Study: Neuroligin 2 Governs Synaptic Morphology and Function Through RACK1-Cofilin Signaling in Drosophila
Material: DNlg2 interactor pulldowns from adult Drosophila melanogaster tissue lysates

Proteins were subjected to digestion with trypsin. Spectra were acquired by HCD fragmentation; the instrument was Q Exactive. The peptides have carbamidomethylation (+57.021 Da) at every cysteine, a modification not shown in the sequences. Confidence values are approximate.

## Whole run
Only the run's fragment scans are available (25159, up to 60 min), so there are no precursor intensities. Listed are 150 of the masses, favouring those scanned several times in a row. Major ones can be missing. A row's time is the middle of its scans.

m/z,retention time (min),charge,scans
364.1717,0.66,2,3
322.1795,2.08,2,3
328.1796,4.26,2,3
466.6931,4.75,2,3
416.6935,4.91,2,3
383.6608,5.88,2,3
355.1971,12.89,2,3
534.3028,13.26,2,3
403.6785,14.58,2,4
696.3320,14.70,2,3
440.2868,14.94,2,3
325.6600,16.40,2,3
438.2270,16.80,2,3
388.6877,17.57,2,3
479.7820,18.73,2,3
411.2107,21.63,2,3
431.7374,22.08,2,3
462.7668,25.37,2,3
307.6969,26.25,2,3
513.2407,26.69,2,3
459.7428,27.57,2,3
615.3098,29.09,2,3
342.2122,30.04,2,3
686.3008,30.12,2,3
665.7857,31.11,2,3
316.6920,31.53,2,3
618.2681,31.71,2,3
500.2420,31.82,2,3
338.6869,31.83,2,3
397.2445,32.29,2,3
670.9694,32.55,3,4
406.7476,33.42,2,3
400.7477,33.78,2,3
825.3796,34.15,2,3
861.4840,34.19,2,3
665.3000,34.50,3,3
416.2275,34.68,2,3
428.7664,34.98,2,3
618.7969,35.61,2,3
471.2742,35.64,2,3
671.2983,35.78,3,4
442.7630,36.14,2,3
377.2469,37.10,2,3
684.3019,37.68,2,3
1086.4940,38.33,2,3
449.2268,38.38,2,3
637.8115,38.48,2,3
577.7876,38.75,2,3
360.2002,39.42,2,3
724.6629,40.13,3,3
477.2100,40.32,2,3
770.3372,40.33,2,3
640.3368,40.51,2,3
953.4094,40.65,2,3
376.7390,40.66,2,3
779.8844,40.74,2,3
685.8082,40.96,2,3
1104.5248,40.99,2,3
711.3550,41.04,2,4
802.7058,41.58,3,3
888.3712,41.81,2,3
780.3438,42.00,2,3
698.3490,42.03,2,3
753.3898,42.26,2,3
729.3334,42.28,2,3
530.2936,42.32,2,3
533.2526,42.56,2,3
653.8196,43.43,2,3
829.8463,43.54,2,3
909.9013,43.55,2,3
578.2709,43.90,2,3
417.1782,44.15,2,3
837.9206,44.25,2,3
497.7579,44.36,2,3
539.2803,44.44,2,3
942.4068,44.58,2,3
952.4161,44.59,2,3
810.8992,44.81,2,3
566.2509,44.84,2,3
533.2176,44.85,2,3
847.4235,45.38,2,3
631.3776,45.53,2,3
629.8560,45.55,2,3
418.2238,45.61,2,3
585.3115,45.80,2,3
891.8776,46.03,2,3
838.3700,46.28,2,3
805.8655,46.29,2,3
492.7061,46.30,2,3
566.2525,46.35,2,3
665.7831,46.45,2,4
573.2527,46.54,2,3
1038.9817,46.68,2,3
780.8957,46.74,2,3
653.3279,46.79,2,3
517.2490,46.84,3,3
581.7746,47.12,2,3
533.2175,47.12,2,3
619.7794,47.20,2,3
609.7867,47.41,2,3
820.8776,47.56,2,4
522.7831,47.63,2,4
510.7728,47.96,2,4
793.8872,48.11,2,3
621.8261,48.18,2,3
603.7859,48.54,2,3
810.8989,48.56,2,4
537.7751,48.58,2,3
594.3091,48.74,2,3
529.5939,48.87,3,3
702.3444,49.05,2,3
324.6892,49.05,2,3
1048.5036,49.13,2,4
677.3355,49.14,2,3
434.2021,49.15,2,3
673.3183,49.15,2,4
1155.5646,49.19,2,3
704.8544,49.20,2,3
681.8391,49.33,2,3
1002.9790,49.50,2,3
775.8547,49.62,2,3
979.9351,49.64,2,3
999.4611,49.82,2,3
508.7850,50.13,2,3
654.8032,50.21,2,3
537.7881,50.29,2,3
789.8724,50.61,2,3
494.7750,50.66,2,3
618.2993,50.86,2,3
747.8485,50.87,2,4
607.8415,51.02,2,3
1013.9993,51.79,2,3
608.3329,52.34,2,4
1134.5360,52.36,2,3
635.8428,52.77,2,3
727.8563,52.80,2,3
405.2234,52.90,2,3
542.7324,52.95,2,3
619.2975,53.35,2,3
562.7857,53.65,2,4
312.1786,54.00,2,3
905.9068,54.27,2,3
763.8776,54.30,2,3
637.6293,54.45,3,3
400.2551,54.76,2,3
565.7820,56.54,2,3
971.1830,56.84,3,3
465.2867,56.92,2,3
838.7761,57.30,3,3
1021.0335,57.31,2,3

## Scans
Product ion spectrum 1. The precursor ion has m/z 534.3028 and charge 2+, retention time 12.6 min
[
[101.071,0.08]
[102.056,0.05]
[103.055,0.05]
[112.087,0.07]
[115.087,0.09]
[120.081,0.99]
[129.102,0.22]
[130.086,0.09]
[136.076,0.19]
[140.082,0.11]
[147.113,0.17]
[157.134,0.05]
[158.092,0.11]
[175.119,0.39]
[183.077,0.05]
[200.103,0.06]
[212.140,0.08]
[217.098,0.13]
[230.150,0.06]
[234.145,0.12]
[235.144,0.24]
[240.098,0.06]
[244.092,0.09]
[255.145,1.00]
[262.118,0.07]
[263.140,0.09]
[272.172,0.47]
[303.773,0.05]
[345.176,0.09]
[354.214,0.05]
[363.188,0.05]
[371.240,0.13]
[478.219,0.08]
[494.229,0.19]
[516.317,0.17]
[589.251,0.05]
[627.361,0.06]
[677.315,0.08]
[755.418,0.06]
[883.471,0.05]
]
Rank 1: IAQQQQPVR
Probability correct: 90%
From: Elongator complex protein 1 (Elp1, Q9VGK7)
Identified fragments: 101.071 (immonium Q); 112.087 (immonium R-NH3); 157.134 (a2); 158.092 (y1-NH3); 175.119 (y1); 354.214 (y3-NH3); 371.240 (y3); 627.361 (y5); 755.418 (y6); 883.471 (y7)

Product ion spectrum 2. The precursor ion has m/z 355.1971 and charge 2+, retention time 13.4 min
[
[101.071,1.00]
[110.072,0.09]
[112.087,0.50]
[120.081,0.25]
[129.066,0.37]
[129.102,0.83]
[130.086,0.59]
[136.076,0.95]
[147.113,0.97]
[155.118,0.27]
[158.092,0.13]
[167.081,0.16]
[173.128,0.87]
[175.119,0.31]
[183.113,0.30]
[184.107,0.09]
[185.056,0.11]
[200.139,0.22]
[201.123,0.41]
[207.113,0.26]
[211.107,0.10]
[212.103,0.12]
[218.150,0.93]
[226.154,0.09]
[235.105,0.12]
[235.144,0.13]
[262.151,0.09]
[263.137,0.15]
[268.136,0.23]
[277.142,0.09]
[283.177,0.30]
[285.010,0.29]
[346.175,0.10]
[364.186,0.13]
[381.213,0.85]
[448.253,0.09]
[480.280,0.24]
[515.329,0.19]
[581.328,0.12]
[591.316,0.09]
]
Rank 1: GATVYAK
Probability correct: 99%
From: 3-hydroxyisobutyrate dehydrogenase, mitochondrial (Hibadh, Q9V8M5)
Identified fragments: 101.071 (a2); 129.066 (b2); 129.102 (y1-H2O); 130.086 (y1-NH3); 136.076 (immonium Y); 147.113 (y1); 200.139 (y2-H2O); 201.123 (y2-NH3); 207.113 (internal YA-CO); 212.103 (b3-H2O); 218.150 (y2); 235.105 (internal YA); 235.144 (internal VY-CO); 263.137 (internal VY); 364.186 (y3-NH3); 381.213 (y3); 480.280 (y4); 581.328 (y5)

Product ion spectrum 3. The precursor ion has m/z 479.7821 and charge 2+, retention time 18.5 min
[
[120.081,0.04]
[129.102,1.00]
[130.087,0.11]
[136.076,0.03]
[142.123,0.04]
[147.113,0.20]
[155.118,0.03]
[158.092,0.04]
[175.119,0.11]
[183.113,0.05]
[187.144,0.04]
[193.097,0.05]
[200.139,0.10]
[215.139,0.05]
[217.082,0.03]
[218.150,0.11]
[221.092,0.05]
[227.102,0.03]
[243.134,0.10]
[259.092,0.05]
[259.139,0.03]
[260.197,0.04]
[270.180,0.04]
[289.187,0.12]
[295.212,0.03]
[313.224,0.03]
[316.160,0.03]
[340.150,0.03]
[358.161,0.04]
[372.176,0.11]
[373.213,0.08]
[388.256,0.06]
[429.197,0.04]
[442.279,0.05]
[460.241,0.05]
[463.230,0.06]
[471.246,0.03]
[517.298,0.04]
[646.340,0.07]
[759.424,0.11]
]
Rank 1: AKLEEVAAK
Probability correct: 99%
From: Arginine kinase 1 (Argk1, P48610)
Identified fragments: 129.102 (y1-H2O); 130.087 (y1-NH3); 147.113 (y1); 183.113 (b2-NH3); 200.139 (b2); 218.150 (y2); 289.187 (y3); 295.212 (b3-H2O); 313.224 (b3); 340.150 (internal EEV-H2O); 358.161 (internal EEV); 372.176 (internal LEE); 388.256 (y4); 429.197 (internal EEVA); 471.246 (internal LEEV); 517.298 (y5); 646.340 (y6); 759.424 (y7)

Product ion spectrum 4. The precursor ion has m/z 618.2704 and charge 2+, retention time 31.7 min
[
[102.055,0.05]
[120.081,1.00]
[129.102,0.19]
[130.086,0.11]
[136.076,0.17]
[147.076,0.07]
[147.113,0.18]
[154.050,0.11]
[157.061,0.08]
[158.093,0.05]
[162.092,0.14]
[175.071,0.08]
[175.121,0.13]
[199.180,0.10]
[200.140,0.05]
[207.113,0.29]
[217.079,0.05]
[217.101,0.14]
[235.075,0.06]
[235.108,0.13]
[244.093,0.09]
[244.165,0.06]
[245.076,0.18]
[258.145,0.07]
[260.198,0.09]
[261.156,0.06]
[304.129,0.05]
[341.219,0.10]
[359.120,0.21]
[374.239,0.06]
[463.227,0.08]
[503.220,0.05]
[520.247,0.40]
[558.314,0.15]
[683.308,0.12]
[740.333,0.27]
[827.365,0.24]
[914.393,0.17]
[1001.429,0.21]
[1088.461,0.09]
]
Rank 1: FSSSSGYGGGSSR
Probability correct: 99%
From: Keratin, type I cytoskeletal 9 (KRT9, P35527, Homo sapiens) (or a close relative), a common contaminant
Identified fragments: 120.081 (immonium F); 136.076 (immonium Y); 147.076 (internal SS-CO); 157.061 (internal SS-H2O); 158.093 (y1-NH3); 175.071 (internal SS); 175.121 (y1); 207.113 (a2); 235.108 (b2); 304.129 (b3-H2O); 463.227 (y5); 503.220 (y6-NH3); 520.247 (y6); 683.308 (y7); 740.333 (y8); 827.365 (y9); 914.393 (y10); 1001.429 (y11); 1088.461 (y12)

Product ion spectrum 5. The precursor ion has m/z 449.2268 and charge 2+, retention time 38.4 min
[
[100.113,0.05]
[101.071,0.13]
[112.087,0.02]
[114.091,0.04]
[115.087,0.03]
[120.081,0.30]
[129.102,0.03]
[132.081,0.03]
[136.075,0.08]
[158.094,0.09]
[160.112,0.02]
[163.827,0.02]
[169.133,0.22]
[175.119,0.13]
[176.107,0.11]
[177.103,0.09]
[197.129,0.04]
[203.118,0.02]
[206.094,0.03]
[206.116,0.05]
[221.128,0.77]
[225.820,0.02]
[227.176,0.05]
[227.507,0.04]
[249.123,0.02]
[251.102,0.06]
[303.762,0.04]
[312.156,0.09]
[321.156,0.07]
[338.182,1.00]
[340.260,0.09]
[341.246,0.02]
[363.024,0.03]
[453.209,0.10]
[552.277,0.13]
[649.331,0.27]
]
Rank 1: TFPVDYR
Probability correct: 98%
From: Apolipophorins (apolpp, Q9V496)
Identified fragments: 112.087 (immonium R-NH3); 120.081 (immonium F); 136.075 (immonium Y); 158.094 (y1-NH3); 169.133 (internal PV-CO); 175.119 (y1); 197.129 (internal PV); 221.128 (a2); 249.123 (b2); 312.156 (internal PVD); 321.156 (y2-NH3); 338.182 (y2); 453.209 (y3); 552.277 (y4); 649.331 (y5)

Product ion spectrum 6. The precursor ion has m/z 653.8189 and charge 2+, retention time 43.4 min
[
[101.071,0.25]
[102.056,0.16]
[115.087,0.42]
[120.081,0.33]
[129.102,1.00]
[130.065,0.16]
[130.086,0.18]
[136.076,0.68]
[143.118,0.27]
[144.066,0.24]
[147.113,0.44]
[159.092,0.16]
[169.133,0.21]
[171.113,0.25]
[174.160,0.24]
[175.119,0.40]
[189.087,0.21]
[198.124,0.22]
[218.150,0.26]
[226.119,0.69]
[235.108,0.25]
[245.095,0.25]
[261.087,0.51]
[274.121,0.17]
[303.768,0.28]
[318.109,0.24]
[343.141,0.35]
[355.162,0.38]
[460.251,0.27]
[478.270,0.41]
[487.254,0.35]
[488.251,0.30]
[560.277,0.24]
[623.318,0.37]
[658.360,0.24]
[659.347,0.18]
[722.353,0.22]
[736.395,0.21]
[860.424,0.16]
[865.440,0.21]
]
Rank 1: DTPQEIYNQAK
Probability correct: 99%
From: Lipid storage droplets surface-binding protein 2 (Lsd-2, Q9VXY7)
Identified fragments: 101.071 (immonium Q); 102.056 (immonium E); 129.102 (y1-H2O); 130.086 (y1-NH3); 136.076 (immonium Y); 147.113 (y1); 189.087 (a2); 218.150 (y2); 355.162 (internal PQE); 460.251 (y4); 488.251 (y8-H2O++); 623.318 (y5); 736.395 (y6); 865.440 (y7)

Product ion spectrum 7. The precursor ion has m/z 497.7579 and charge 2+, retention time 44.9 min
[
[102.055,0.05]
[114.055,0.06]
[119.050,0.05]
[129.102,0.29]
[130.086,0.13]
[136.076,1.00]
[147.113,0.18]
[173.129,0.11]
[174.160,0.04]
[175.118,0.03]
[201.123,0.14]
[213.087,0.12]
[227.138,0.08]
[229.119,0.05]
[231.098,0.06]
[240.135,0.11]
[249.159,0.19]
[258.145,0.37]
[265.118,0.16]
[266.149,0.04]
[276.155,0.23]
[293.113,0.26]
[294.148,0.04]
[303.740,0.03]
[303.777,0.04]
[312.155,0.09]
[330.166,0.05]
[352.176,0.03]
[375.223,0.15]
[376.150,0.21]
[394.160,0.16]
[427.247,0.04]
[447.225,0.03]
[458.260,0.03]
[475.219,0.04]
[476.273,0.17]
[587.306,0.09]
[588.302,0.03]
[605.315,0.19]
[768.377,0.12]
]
Rank 1: (+42.01)-ALYETVEK
Probability correct: 99%
From: Inorganic pyrophosphatase (Nurf-38, O77460)
Identified fragments: 102.055 (immonium E); 114.055 (b1); 129.102 (y1-H2O); 130.086 (y1-NH3); 136.076 (immonium Y); 147.113 (y1); 173.129 (internal TV-CO); 201.123 (internal TV); 213.087 (internal ET-H2O); 227.138 (b2); 229.119 (internal VE); 231.098 (internal ET); 258.145 (y2-H2O); 265.118 (internal YE-CO); 276.155 (y2); 293.113 (internal YE); 312.155 (internal ETV-H2O); 330.166 (internal ETV); 375.223 (y3); 376.150 (internal YET-H2O); 394.160 (internal YET); 458.260 (y4-H2O); 476.273 (y4); 587.306 (y5-H2O); 605.315 (y5); 768.377 (y6)

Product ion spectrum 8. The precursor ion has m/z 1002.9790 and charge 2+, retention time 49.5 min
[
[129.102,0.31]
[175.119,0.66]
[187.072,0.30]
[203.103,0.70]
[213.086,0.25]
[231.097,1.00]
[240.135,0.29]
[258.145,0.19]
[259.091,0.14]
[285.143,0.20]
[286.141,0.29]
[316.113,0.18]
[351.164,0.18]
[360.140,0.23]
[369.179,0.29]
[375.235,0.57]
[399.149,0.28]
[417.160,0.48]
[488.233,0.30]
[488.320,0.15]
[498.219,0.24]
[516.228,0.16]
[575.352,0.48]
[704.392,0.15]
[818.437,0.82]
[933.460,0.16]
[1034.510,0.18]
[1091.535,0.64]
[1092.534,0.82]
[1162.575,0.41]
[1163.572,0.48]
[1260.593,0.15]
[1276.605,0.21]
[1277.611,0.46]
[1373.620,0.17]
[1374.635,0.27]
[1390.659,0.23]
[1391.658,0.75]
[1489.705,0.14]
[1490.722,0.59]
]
Rank 1: TEEGVVNNAGTDNESISIR
Probability correct: 99%
From: Adult cuticle protein 65Aa (Acp65Aa, P91941)
Identified fragments: 175.119 (y1); 187.072 (internal EG); 203.103 (a2); 213.086 (b2-H2O); 231.097 (b2); 259.091 (internal EE); 286.141 (internal EGV); 316.113 (internal EEG); 360.140 (b3); 375.235 (y3); 399.149 (b4-H2O); 417.160 (b4); 488.233 (a5); 488.320 (y4); 498.219 (b5-H2O); 516.228 (b5); 575.352 (y5); 704.392 (y6); 818.437 (y7); 933.460 (y8); 1034.510 (y9); 1091.535 (y10); 1092.534 (y10 isotope); 1162.575 (y11); 1163.572 (y11 isotope); 1276.605 (y12); 1373.620 (y13-NH3); 1390.659 (y13); 1489.705 (y14)

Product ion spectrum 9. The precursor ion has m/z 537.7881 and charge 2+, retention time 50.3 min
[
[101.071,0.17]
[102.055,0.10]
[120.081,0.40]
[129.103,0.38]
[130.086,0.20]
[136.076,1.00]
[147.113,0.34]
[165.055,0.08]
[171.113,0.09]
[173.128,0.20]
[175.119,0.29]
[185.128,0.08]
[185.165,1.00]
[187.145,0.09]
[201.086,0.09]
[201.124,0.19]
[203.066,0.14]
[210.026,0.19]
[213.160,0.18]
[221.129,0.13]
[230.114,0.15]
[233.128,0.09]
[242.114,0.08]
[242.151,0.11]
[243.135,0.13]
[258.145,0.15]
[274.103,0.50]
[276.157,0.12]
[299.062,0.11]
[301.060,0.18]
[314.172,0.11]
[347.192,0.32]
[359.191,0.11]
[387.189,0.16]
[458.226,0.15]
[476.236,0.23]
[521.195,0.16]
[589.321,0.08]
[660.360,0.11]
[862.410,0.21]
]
Rank 1: VLSDAIEAEK
Probability correct: 99%
From: ATP synthase subunit b, mitochondrial (ATPsynB, Q94516)
Identified fragments: 102.055 (immonium E); 129.103 (y1-H2O); 130.086 (y1-NH3); 147.113 (y1); 185.165 (a2); 213.160 (b2); 258.145 (y2-H2O); 274.103 (internal SDA); 276.157 (y2); 314.172 (internal AIE); 347.192 (y3); 387.189 (internal LSDA); 458.226 (y4-H2O); 476.236 (y4); 589.321 (y5); 660.360 (y6); 862.410 (y8)

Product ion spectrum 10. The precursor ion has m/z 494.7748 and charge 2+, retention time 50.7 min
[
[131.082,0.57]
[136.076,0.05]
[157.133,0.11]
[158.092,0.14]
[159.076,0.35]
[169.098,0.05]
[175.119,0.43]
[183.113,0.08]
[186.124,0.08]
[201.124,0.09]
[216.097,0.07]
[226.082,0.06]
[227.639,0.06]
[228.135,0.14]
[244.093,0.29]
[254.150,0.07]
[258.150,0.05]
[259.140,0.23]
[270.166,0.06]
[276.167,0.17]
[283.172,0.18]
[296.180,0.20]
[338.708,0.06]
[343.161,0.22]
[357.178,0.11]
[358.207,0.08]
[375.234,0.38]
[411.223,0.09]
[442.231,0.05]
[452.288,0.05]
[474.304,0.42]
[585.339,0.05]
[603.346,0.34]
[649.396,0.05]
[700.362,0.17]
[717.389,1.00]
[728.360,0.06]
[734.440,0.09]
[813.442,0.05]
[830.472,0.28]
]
Rank 1: SAINEVVTR
Probability correct: 99%
From: Large ribosomal subunit protein eL31 (RpL31, Q9V597)
Identified fragments: 131.082 (a2); 158.092 (y1-NH3); 159.076 (b2); 175.119 (y1); 183.113 (internal VT-H2O); 201.124 (internal VT); 216.097 (internal NE-CO); 226.082 (internal NE-H2O); 228.135 (internal IN); 244.093 (internal NE); 254.150 (b3-H2O); 259.140 (y2-NH3); 276.167 (y2); 343.161 (internal NEV); 357.178 (internal INE); 358.207 (y3-NH3); 375.234 (y3); 442.231 (internal NEVV); 474.304 (y4); 585.339 (y5-H2O); 603.346 (y5); 700.362 (y6-NH3); 717.389 (y6); 813.442 (y7-NH3); 830.472 (y7)

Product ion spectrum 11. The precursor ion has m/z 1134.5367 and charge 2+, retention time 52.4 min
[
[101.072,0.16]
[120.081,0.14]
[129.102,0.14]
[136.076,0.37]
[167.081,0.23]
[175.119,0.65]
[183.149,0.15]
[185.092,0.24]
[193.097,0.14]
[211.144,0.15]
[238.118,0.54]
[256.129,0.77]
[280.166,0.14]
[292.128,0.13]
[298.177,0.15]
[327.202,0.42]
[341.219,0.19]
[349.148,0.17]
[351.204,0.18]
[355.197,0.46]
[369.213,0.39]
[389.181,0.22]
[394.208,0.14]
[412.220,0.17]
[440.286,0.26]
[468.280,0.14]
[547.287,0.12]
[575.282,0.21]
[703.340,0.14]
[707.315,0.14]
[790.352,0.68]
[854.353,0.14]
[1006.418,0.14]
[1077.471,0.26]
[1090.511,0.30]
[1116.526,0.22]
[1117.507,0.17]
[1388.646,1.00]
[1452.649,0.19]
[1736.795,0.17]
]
Rank 1: IPSAVGYQPTLATDM(+15.99)GSMQER
Probability correct: 90%
From: ATP synthase subunit beta, mitochondrial (ATPsynbeta, Q05825)
Identified fragments: 101.072 (immonium Q); 136.076 (immonium Y); 175.119 (y1); 183.149 (a2); 211.144 (b2); 238.118 (internal PSA-H2O); 256.129 (internal PSA); 280.166 (b3-H2O); 298.177 (b3); 341.219 (a4); 349.148 (internal GYQ); 351.204 (b4-H2O); 355.197 (internal PSAV); 369.213 (b4); 389.181 (internal YQP); 412.220 (internal PSAVG); 440.286 (a5); 468.280 (b5); 575.282 (internal PSAVGY); 707.315 (y6); 790.352 (y7-CH4SO); 854.353 (y7); 1077.471 (y10-CH4SO); 1388.646 (y13-CH4SO); 1452.649 (y13); 1736.795 (y16-CH4SO)

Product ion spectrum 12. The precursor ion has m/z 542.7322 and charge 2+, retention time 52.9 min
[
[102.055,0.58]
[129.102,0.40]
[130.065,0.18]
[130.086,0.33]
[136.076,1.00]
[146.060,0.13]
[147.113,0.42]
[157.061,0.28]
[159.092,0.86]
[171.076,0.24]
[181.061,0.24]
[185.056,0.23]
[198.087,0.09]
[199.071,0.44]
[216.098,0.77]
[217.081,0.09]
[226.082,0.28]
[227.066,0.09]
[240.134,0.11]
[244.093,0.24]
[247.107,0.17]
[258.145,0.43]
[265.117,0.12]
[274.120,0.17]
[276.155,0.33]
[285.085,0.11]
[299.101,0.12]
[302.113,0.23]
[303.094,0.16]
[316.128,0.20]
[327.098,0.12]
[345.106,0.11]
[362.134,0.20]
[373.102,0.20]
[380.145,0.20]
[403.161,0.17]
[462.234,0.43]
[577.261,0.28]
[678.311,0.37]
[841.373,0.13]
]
Rank 1: NEYTDWEK
Probability correct: 99%
From: Neuroligin (Nlg2, Q6NR70)
Identified fragments: 102.055 (immonium E); 129.102 (y1-H2O); 130.086 (y1-NH3); 136.076 (immonium Y); 147.113 (y1); 159.092 (immonium W); 199.071 (internal TD-H2O); 216.098 (a2); 217.081 (internal TD); 226.082 (b2-H2O); 227.066 (b2-NH3); 244.093 (b2); 247.107 (internal YT-H2O); 258.145 (y2-H2O); 265.117 (internal YT); 274.120 (internal DW-CO); 276.155 (y2); 302.113 (internal DW); 316.128 (internal WE); 362.134 (internal YTD-H2O); 380.145 (internal YTD); 403.161 (internal TDW); 462.234 (y3); 577.261 (y4); 678.311 (y5); 841.373 (y6)

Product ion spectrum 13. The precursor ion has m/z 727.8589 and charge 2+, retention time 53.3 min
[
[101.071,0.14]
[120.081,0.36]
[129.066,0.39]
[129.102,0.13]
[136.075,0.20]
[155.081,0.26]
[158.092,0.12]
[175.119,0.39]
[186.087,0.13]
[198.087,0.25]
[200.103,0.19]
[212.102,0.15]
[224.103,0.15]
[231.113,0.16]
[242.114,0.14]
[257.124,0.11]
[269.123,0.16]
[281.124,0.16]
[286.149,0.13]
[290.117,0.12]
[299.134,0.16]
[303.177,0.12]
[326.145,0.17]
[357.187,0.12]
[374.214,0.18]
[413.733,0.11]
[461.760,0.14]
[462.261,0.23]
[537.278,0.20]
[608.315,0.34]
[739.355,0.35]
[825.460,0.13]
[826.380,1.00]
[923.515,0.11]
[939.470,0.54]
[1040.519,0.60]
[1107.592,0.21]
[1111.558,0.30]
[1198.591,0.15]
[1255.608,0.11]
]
Rank 1: AGAGSATLSMAYAGAR
Probability correct: 99%
From: Malate dehydrogenase, mitochondrial (Mdh2, Q9VEB1)
Identified fragments: 101.071 (a2); 129.066 (b2); 136.075 (immonium Y); 158.092 (y1-NH3); 175.119 (y1); 186.087 (internal GAG); 200.103 (b3); 257.124 (b4); 286.149 (y3-NH3); 290.117 (internal SMA); 303.177 (y3); 326.145 (b5-H2O); 357.187 (y4-NH3); 374.214 (y4); 537.278 (y5); 608.315 (y6); 739.355 (y7); 826.380 (y8); 939.470 (y9); 1040.519 (y10); 1111.558 (y11); 1198.591 (y12); 1255.608 (y13)

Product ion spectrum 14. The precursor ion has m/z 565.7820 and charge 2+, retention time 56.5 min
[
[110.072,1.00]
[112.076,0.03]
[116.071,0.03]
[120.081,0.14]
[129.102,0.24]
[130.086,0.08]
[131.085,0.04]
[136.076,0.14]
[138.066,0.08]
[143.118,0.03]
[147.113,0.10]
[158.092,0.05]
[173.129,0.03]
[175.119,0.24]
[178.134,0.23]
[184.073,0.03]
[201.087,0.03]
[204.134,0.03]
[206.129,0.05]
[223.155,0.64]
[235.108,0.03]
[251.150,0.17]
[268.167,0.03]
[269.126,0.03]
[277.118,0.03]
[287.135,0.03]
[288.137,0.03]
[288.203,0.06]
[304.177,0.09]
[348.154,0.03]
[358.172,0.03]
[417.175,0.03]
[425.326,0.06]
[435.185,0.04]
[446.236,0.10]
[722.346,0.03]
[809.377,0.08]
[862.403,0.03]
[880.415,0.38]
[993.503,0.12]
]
Rank 1: HIASFEAAER
Probability correct: 99%
From: Probable elongation factor 1-beta (eEF1beta, O96827)
Identified fragments: 110.072 (immonium H); 120.081 (immonium F); 158.092 (y1-NH3); 175.119 (y1); 201.087 (internal EA); 223.155 (a2); 235.108 (internal SF); 251.150 (b2); 277.118 (internal FE); 287.135 (y2-NH3); 304.177 (b3-H2O); 348.154 (internal FEA); 358.172 (y3-NH3); 435.185 (internal ASFE); 446.236 (y4); 722.346 (y6); 809.377 (y7); 862.403 (y8-H2O); 880.415 (y8); 993.503 (y9)

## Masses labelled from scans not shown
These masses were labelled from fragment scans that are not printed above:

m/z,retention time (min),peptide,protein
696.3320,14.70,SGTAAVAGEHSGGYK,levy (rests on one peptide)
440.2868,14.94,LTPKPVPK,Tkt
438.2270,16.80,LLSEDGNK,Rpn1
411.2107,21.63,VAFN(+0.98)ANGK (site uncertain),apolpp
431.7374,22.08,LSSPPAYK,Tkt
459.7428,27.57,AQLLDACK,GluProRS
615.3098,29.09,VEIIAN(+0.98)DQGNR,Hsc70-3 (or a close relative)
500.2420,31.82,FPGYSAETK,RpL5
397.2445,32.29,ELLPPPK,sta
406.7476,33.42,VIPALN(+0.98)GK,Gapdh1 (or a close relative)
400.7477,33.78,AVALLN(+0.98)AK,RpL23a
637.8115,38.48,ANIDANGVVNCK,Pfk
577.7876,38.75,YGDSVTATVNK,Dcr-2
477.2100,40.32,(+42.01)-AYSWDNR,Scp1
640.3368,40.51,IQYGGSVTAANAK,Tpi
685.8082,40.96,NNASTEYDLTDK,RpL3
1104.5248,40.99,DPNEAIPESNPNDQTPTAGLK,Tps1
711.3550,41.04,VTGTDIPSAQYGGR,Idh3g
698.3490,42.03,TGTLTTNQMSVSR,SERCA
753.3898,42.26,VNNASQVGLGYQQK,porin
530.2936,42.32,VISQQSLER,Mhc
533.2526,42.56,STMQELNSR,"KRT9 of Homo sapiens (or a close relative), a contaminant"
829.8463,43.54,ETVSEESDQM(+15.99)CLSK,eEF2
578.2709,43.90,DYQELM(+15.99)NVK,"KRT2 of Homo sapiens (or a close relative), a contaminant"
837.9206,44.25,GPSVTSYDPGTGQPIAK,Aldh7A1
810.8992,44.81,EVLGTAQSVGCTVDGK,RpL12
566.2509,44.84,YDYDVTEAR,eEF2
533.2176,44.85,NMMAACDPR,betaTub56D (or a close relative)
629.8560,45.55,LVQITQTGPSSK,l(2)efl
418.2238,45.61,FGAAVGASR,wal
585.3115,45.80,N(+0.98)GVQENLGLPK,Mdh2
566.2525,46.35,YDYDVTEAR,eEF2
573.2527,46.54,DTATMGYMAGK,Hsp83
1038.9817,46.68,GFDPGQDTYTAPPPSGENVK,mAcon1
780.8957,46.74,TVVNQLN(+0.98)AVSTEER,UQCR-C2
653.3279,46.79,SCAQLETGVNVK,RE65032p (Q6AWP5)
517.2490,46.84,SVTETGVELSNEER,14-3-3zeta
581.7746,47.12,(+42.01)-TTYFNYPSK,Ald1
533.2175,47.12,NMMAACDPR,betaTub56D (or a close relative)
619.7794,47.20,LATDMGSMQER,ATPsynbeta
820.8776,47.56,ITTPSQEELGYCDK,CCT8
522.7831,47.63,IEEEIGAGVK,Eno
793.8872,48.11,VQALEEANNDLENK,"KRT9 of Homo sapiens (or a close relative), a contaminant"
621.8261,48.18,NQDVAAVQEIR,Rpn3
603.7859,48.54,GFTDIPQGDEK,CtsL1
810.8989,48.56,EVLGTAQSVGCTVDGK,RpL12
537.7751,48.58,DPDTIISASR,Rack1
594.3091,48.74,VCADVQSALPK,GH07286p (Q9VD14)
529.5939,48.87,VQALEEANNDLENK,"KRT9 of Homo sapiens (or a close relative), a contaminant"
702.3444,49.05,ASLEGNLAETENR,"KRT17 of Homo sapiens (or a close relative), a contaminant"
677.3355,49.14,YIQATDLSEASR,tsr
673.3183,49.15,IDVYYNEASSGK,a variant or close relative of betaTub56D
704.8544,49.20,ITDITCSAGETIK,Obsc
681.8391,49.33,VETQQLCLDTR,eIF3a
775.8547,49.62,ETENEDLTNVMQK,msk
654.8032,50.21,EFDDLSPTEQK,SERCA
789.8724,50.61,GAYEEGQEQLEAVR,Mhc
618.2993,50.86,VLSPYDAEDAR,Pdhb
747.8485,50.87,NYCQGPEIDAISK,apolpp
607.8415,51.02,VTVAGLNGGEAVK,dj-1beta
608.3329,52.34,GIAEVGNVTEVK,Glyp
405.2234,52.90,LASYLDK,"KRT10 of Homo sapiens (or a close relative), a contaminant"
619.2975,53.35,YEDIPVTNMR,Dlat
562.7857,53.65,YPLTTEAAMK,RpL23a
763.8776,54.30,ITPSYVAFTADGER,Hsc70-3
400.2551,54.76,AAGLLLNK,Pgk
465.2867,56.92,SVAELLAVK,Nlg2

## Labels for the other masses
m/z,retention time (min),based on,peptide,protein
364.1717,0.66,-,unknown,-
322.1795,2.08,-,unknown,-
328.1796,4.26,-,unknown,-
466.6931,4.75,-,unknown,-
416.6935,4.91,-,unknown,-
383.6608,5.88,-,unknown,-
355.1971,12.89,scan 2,GATVYAK,Hibadh
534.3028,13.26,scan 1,IAQQQQPVR,Elp1
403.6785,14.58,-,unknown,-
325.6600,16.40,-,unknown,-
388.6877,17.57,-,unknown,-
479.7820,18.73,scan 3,AKLEEVAAK,Argk1
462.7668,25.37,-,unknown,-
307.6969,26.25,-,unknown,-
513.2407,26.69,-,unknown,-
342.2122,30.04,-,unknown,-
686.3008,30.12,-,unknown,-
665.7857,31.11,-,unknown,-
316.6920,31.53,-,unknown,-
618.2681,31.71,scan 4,FSSSSGYGGGSSR,"KRT9 of Homo sapiens (or a close relative), a contaminant"
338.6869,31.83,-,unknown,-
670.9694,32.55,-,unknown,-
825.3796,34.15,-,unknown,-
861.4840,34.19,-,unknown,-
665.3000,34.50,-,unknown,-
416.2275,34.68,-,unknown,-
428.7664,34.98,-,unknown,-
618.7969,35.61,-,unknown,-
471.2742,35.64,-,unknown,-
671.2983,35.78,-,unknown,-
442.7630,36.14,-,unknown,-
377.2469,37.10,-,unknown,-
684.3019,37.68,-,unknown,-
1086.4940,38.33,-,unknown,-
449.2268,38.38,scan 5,TFPVDYR,apolpp
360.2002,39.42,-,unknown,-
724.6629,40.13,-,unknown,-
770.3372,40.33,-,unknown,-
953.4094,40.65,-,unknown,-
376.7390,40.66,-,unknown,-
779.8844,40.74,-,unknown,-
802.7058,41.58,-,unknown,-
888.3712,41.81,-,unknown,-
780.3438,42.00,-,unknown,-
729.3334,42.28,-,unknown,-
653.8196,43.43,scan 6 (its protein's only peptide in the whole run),DTPQEIYNQAK,Lsd-2 (rests on one peptide)
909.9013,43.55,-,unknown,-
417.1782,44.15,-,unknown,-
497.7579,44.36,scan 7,(+42.01)-ALYETVEK,Nurf-38
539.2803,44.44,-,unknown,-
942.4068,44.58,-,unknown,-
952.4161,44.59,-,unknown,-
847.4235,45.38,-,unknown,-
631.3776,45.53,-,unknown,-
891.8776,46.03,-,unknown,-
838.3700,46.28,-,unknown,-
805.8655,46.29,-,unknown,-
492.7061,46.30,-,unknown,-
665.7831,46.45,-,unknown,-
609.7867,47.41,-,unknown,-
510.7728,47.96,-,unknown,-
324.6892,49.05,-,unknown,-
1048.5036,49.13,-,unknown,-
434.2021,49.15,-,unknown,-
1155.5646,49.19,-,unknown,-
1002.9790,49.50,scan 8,TEEGVVNNAGTDNESISIR,Acp65Aa
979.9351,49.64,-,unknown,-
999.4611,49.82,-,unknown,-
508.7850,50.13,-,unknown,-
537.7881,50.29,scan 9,VLSDAIEAEK,ATPsynB
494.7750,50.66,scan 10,SAINEVVTR,RpL31
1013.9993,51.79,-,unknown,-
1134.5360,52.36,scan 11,IPSAVGYQPTLATDM(+15.99)GSMQER,ATPsynbeta
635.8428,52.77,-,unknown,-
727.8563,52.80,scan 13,AGAGSATLSMAYAGAR,Mdh2
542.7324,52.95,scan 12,NEYTDWEK,Nlg2
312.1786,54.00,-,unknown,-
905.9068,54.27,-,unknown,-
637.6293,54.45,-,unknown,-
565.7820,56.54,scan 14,HIASFEAAER,eEF1beta
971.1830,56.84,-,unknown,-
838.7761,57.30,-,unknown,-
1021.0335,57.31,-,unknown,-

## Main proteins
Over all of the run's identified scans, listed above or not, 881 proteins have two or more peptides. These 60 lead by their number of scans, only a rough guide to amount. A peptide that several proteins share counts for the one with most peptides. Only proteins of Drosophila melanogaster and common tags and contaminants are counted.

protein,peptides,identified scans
"Apolipophorins (apolpp, Q9V496)",95,206
"Myosin heavy chain, muscle (Mhc, P05661)",75,137
"Green fluorescent protein (GFP, P42212, Aequorea victoria)",12,136
"Neuroligin (Nlg2, Q6NR70)",30,81
"Endoplasmic reticulum chaperone BiP (Hsc70-3, P29844)",26,81
"Heat shock protein 83 (Hsp83, P02828)",29,80
"Keratin, type I cytoskeletal 9 (KRT9, P35527, Homo sapiens), a common contaminant",21,80
"Trypsin (P00761, Sus scrofa), a common contaminant",11,80
"Tubulin beta-1 chain (betaTub56D, Q24560)",20,78
"Keratin, type I cytoskeletal 10 (KRT10, P13645, Homo sapiens), a common contaminant",18,77
"Glycogen phosphorylase (Glyp, Q9XTL9)",35,76
"Keratin, type II cytoskeletal 1 (KRT1, P04264, Homo sapiens), a common contaminant",27,73
"ATP synthase subunit alpha, mitochondrial (blw, P35381)",29,69
"Calcium-transporting ATPase sarcoplasmic/endoplasmic reticulum type (SERCA, P22700)",22,67
"ATP synthase subunit beta, mitochondrial (ATPsynbeta, Q05825)",22,64
"Fatty acid synthase (FASN1, B7Z001)",41,61
"Pyruvate carboxylase (Pcb, Q0E9E2)",29,61
"Actin, indirect flight muscle (Act88F, P83967)",13,60
"Eukaryotic translation elongation factor 2 (eEF2, P13060)",20,58
"Bent, isoform F (bt, D1YSG0)",52,55
"Glyceraldehyde-3-phosphate dehydrogenase 1 (Gapdh1, P07486)",16,49
"ATP-dependent 6-phosphofructokinase (Pfk, P52034)",20,48
"ADP,ATP carrier protein (sesB, Q26365)",14,44
"Protein Obscurin (Obsc, A8DYP0)",39,43
"Aconitate hydratase, mitochondrial (mAcon1, Q9VIE8)",22,43
"Voltage-dependent anion-selective channel (porin, Q94920)",12,43
"BcDNA.GH08860 (Tps1, Q9Y119)",18,42
"Isocitrate dehydrogenase (NAD(+)) 3 non-catalytic subunit gamma, isoform A (Idh3g, Q8MT18)",8,39
"Endoribonuclease Dcr-2 (Dcr-2, A1ZAW0)",27,38
"transketolase (Tkt, Q9VHN7)",18,38
"Succinate dehydrogenase [ubiquinone] flavoprotein subunit, mitochondrial (SdhA, Q94523)",13,38
"AT02348p (UQCR-C2, Q9VV75)",16,37
"Elongation factor 1-alpha 1 (eEF1alpha1, P08736)",13,36
"Catalase (Cat, P17336)",13,36
"Small ribosomal subunit protein uS3 (RpS3, Q06559)",12,36
"Probable isocitrate dehydrogenase [NAD] subunit alpha, mitochondrial (Idh3a, Q9VWH4)",16,35
"ATP synthase subunit gamma, mitochondrial (ATPsyngamma, O01666)",15,35
"Heat shock protein 83 (Gp93, Q9VAY2)",18,34
"Dynein heavy chain, cytoplasmic (Dhc64C, P37276)",30,33
"Heat shock 70 kDa protein cognate 4 (Hsc70-4, P11147)",19,33
"Large ribosomal subunit protein uL4 (RpL4, P09180)",13,33
"26S proteasome non-ATPase regulatory subunit 1 (Rpn2, Q9V3P6)",21,30
"Heat shock 70 kDa protein cognate 5 (Hsc70-5, P29845)",21,30
"Pyruvate kinase (Pyk, O62619)",17,30
"Keratin, type I cytoskeletal 16 (KRT16, P08779, Homo sapiens), a common contaminant",15,30
"Tubulin alpha-3 chain (alphaTub84D, P06605) (or a close relative)",12,30
"V-type proton ATPase catalytic subunit A isoform 2 (Vha68-2, Q27331)",14,29
aldehyde dehydrogenase (NAD(+)) (Q4QPQ0),13,29
"Acetyl-CoA carboxylase, isoform A (Acc, A1Z784)",25,28
"Fructose-bisphosphate aldolase (Ald1, P07764)",17,28
"Large ribosomal subunit protein uL3 (RpL3, O16797)",15,28
"14-3-3 protein zeta (14-3-3zeta, P29310)",10,28
"Large ribosomal subunit protein uL10 (RpLP0, P19889)",8,28
"2-oxoglutarate dehydrogenase, mitochondrial (Ogdh1, A8JNU6)",21,26
"Fat-body protein 1 (Fbp1, Q04691)",16,26
"T-complex protein 1 subunit theta (CCT8, Q7K3J0)",14,26
"dihydrolipoyllysine-residue acetyltransferase (Dlat, Q9VM14)",12,26
"Keratin, type II cytoskeletal 2 epidermal (KRT2, P35908, Homo sapiens), a common contaminant",16,25
"Arginine kinase 1 (Argk1, P48610)",11,25
"Glutamine synthetase 2 cytoplasmic (Gs2, P20478)",11,25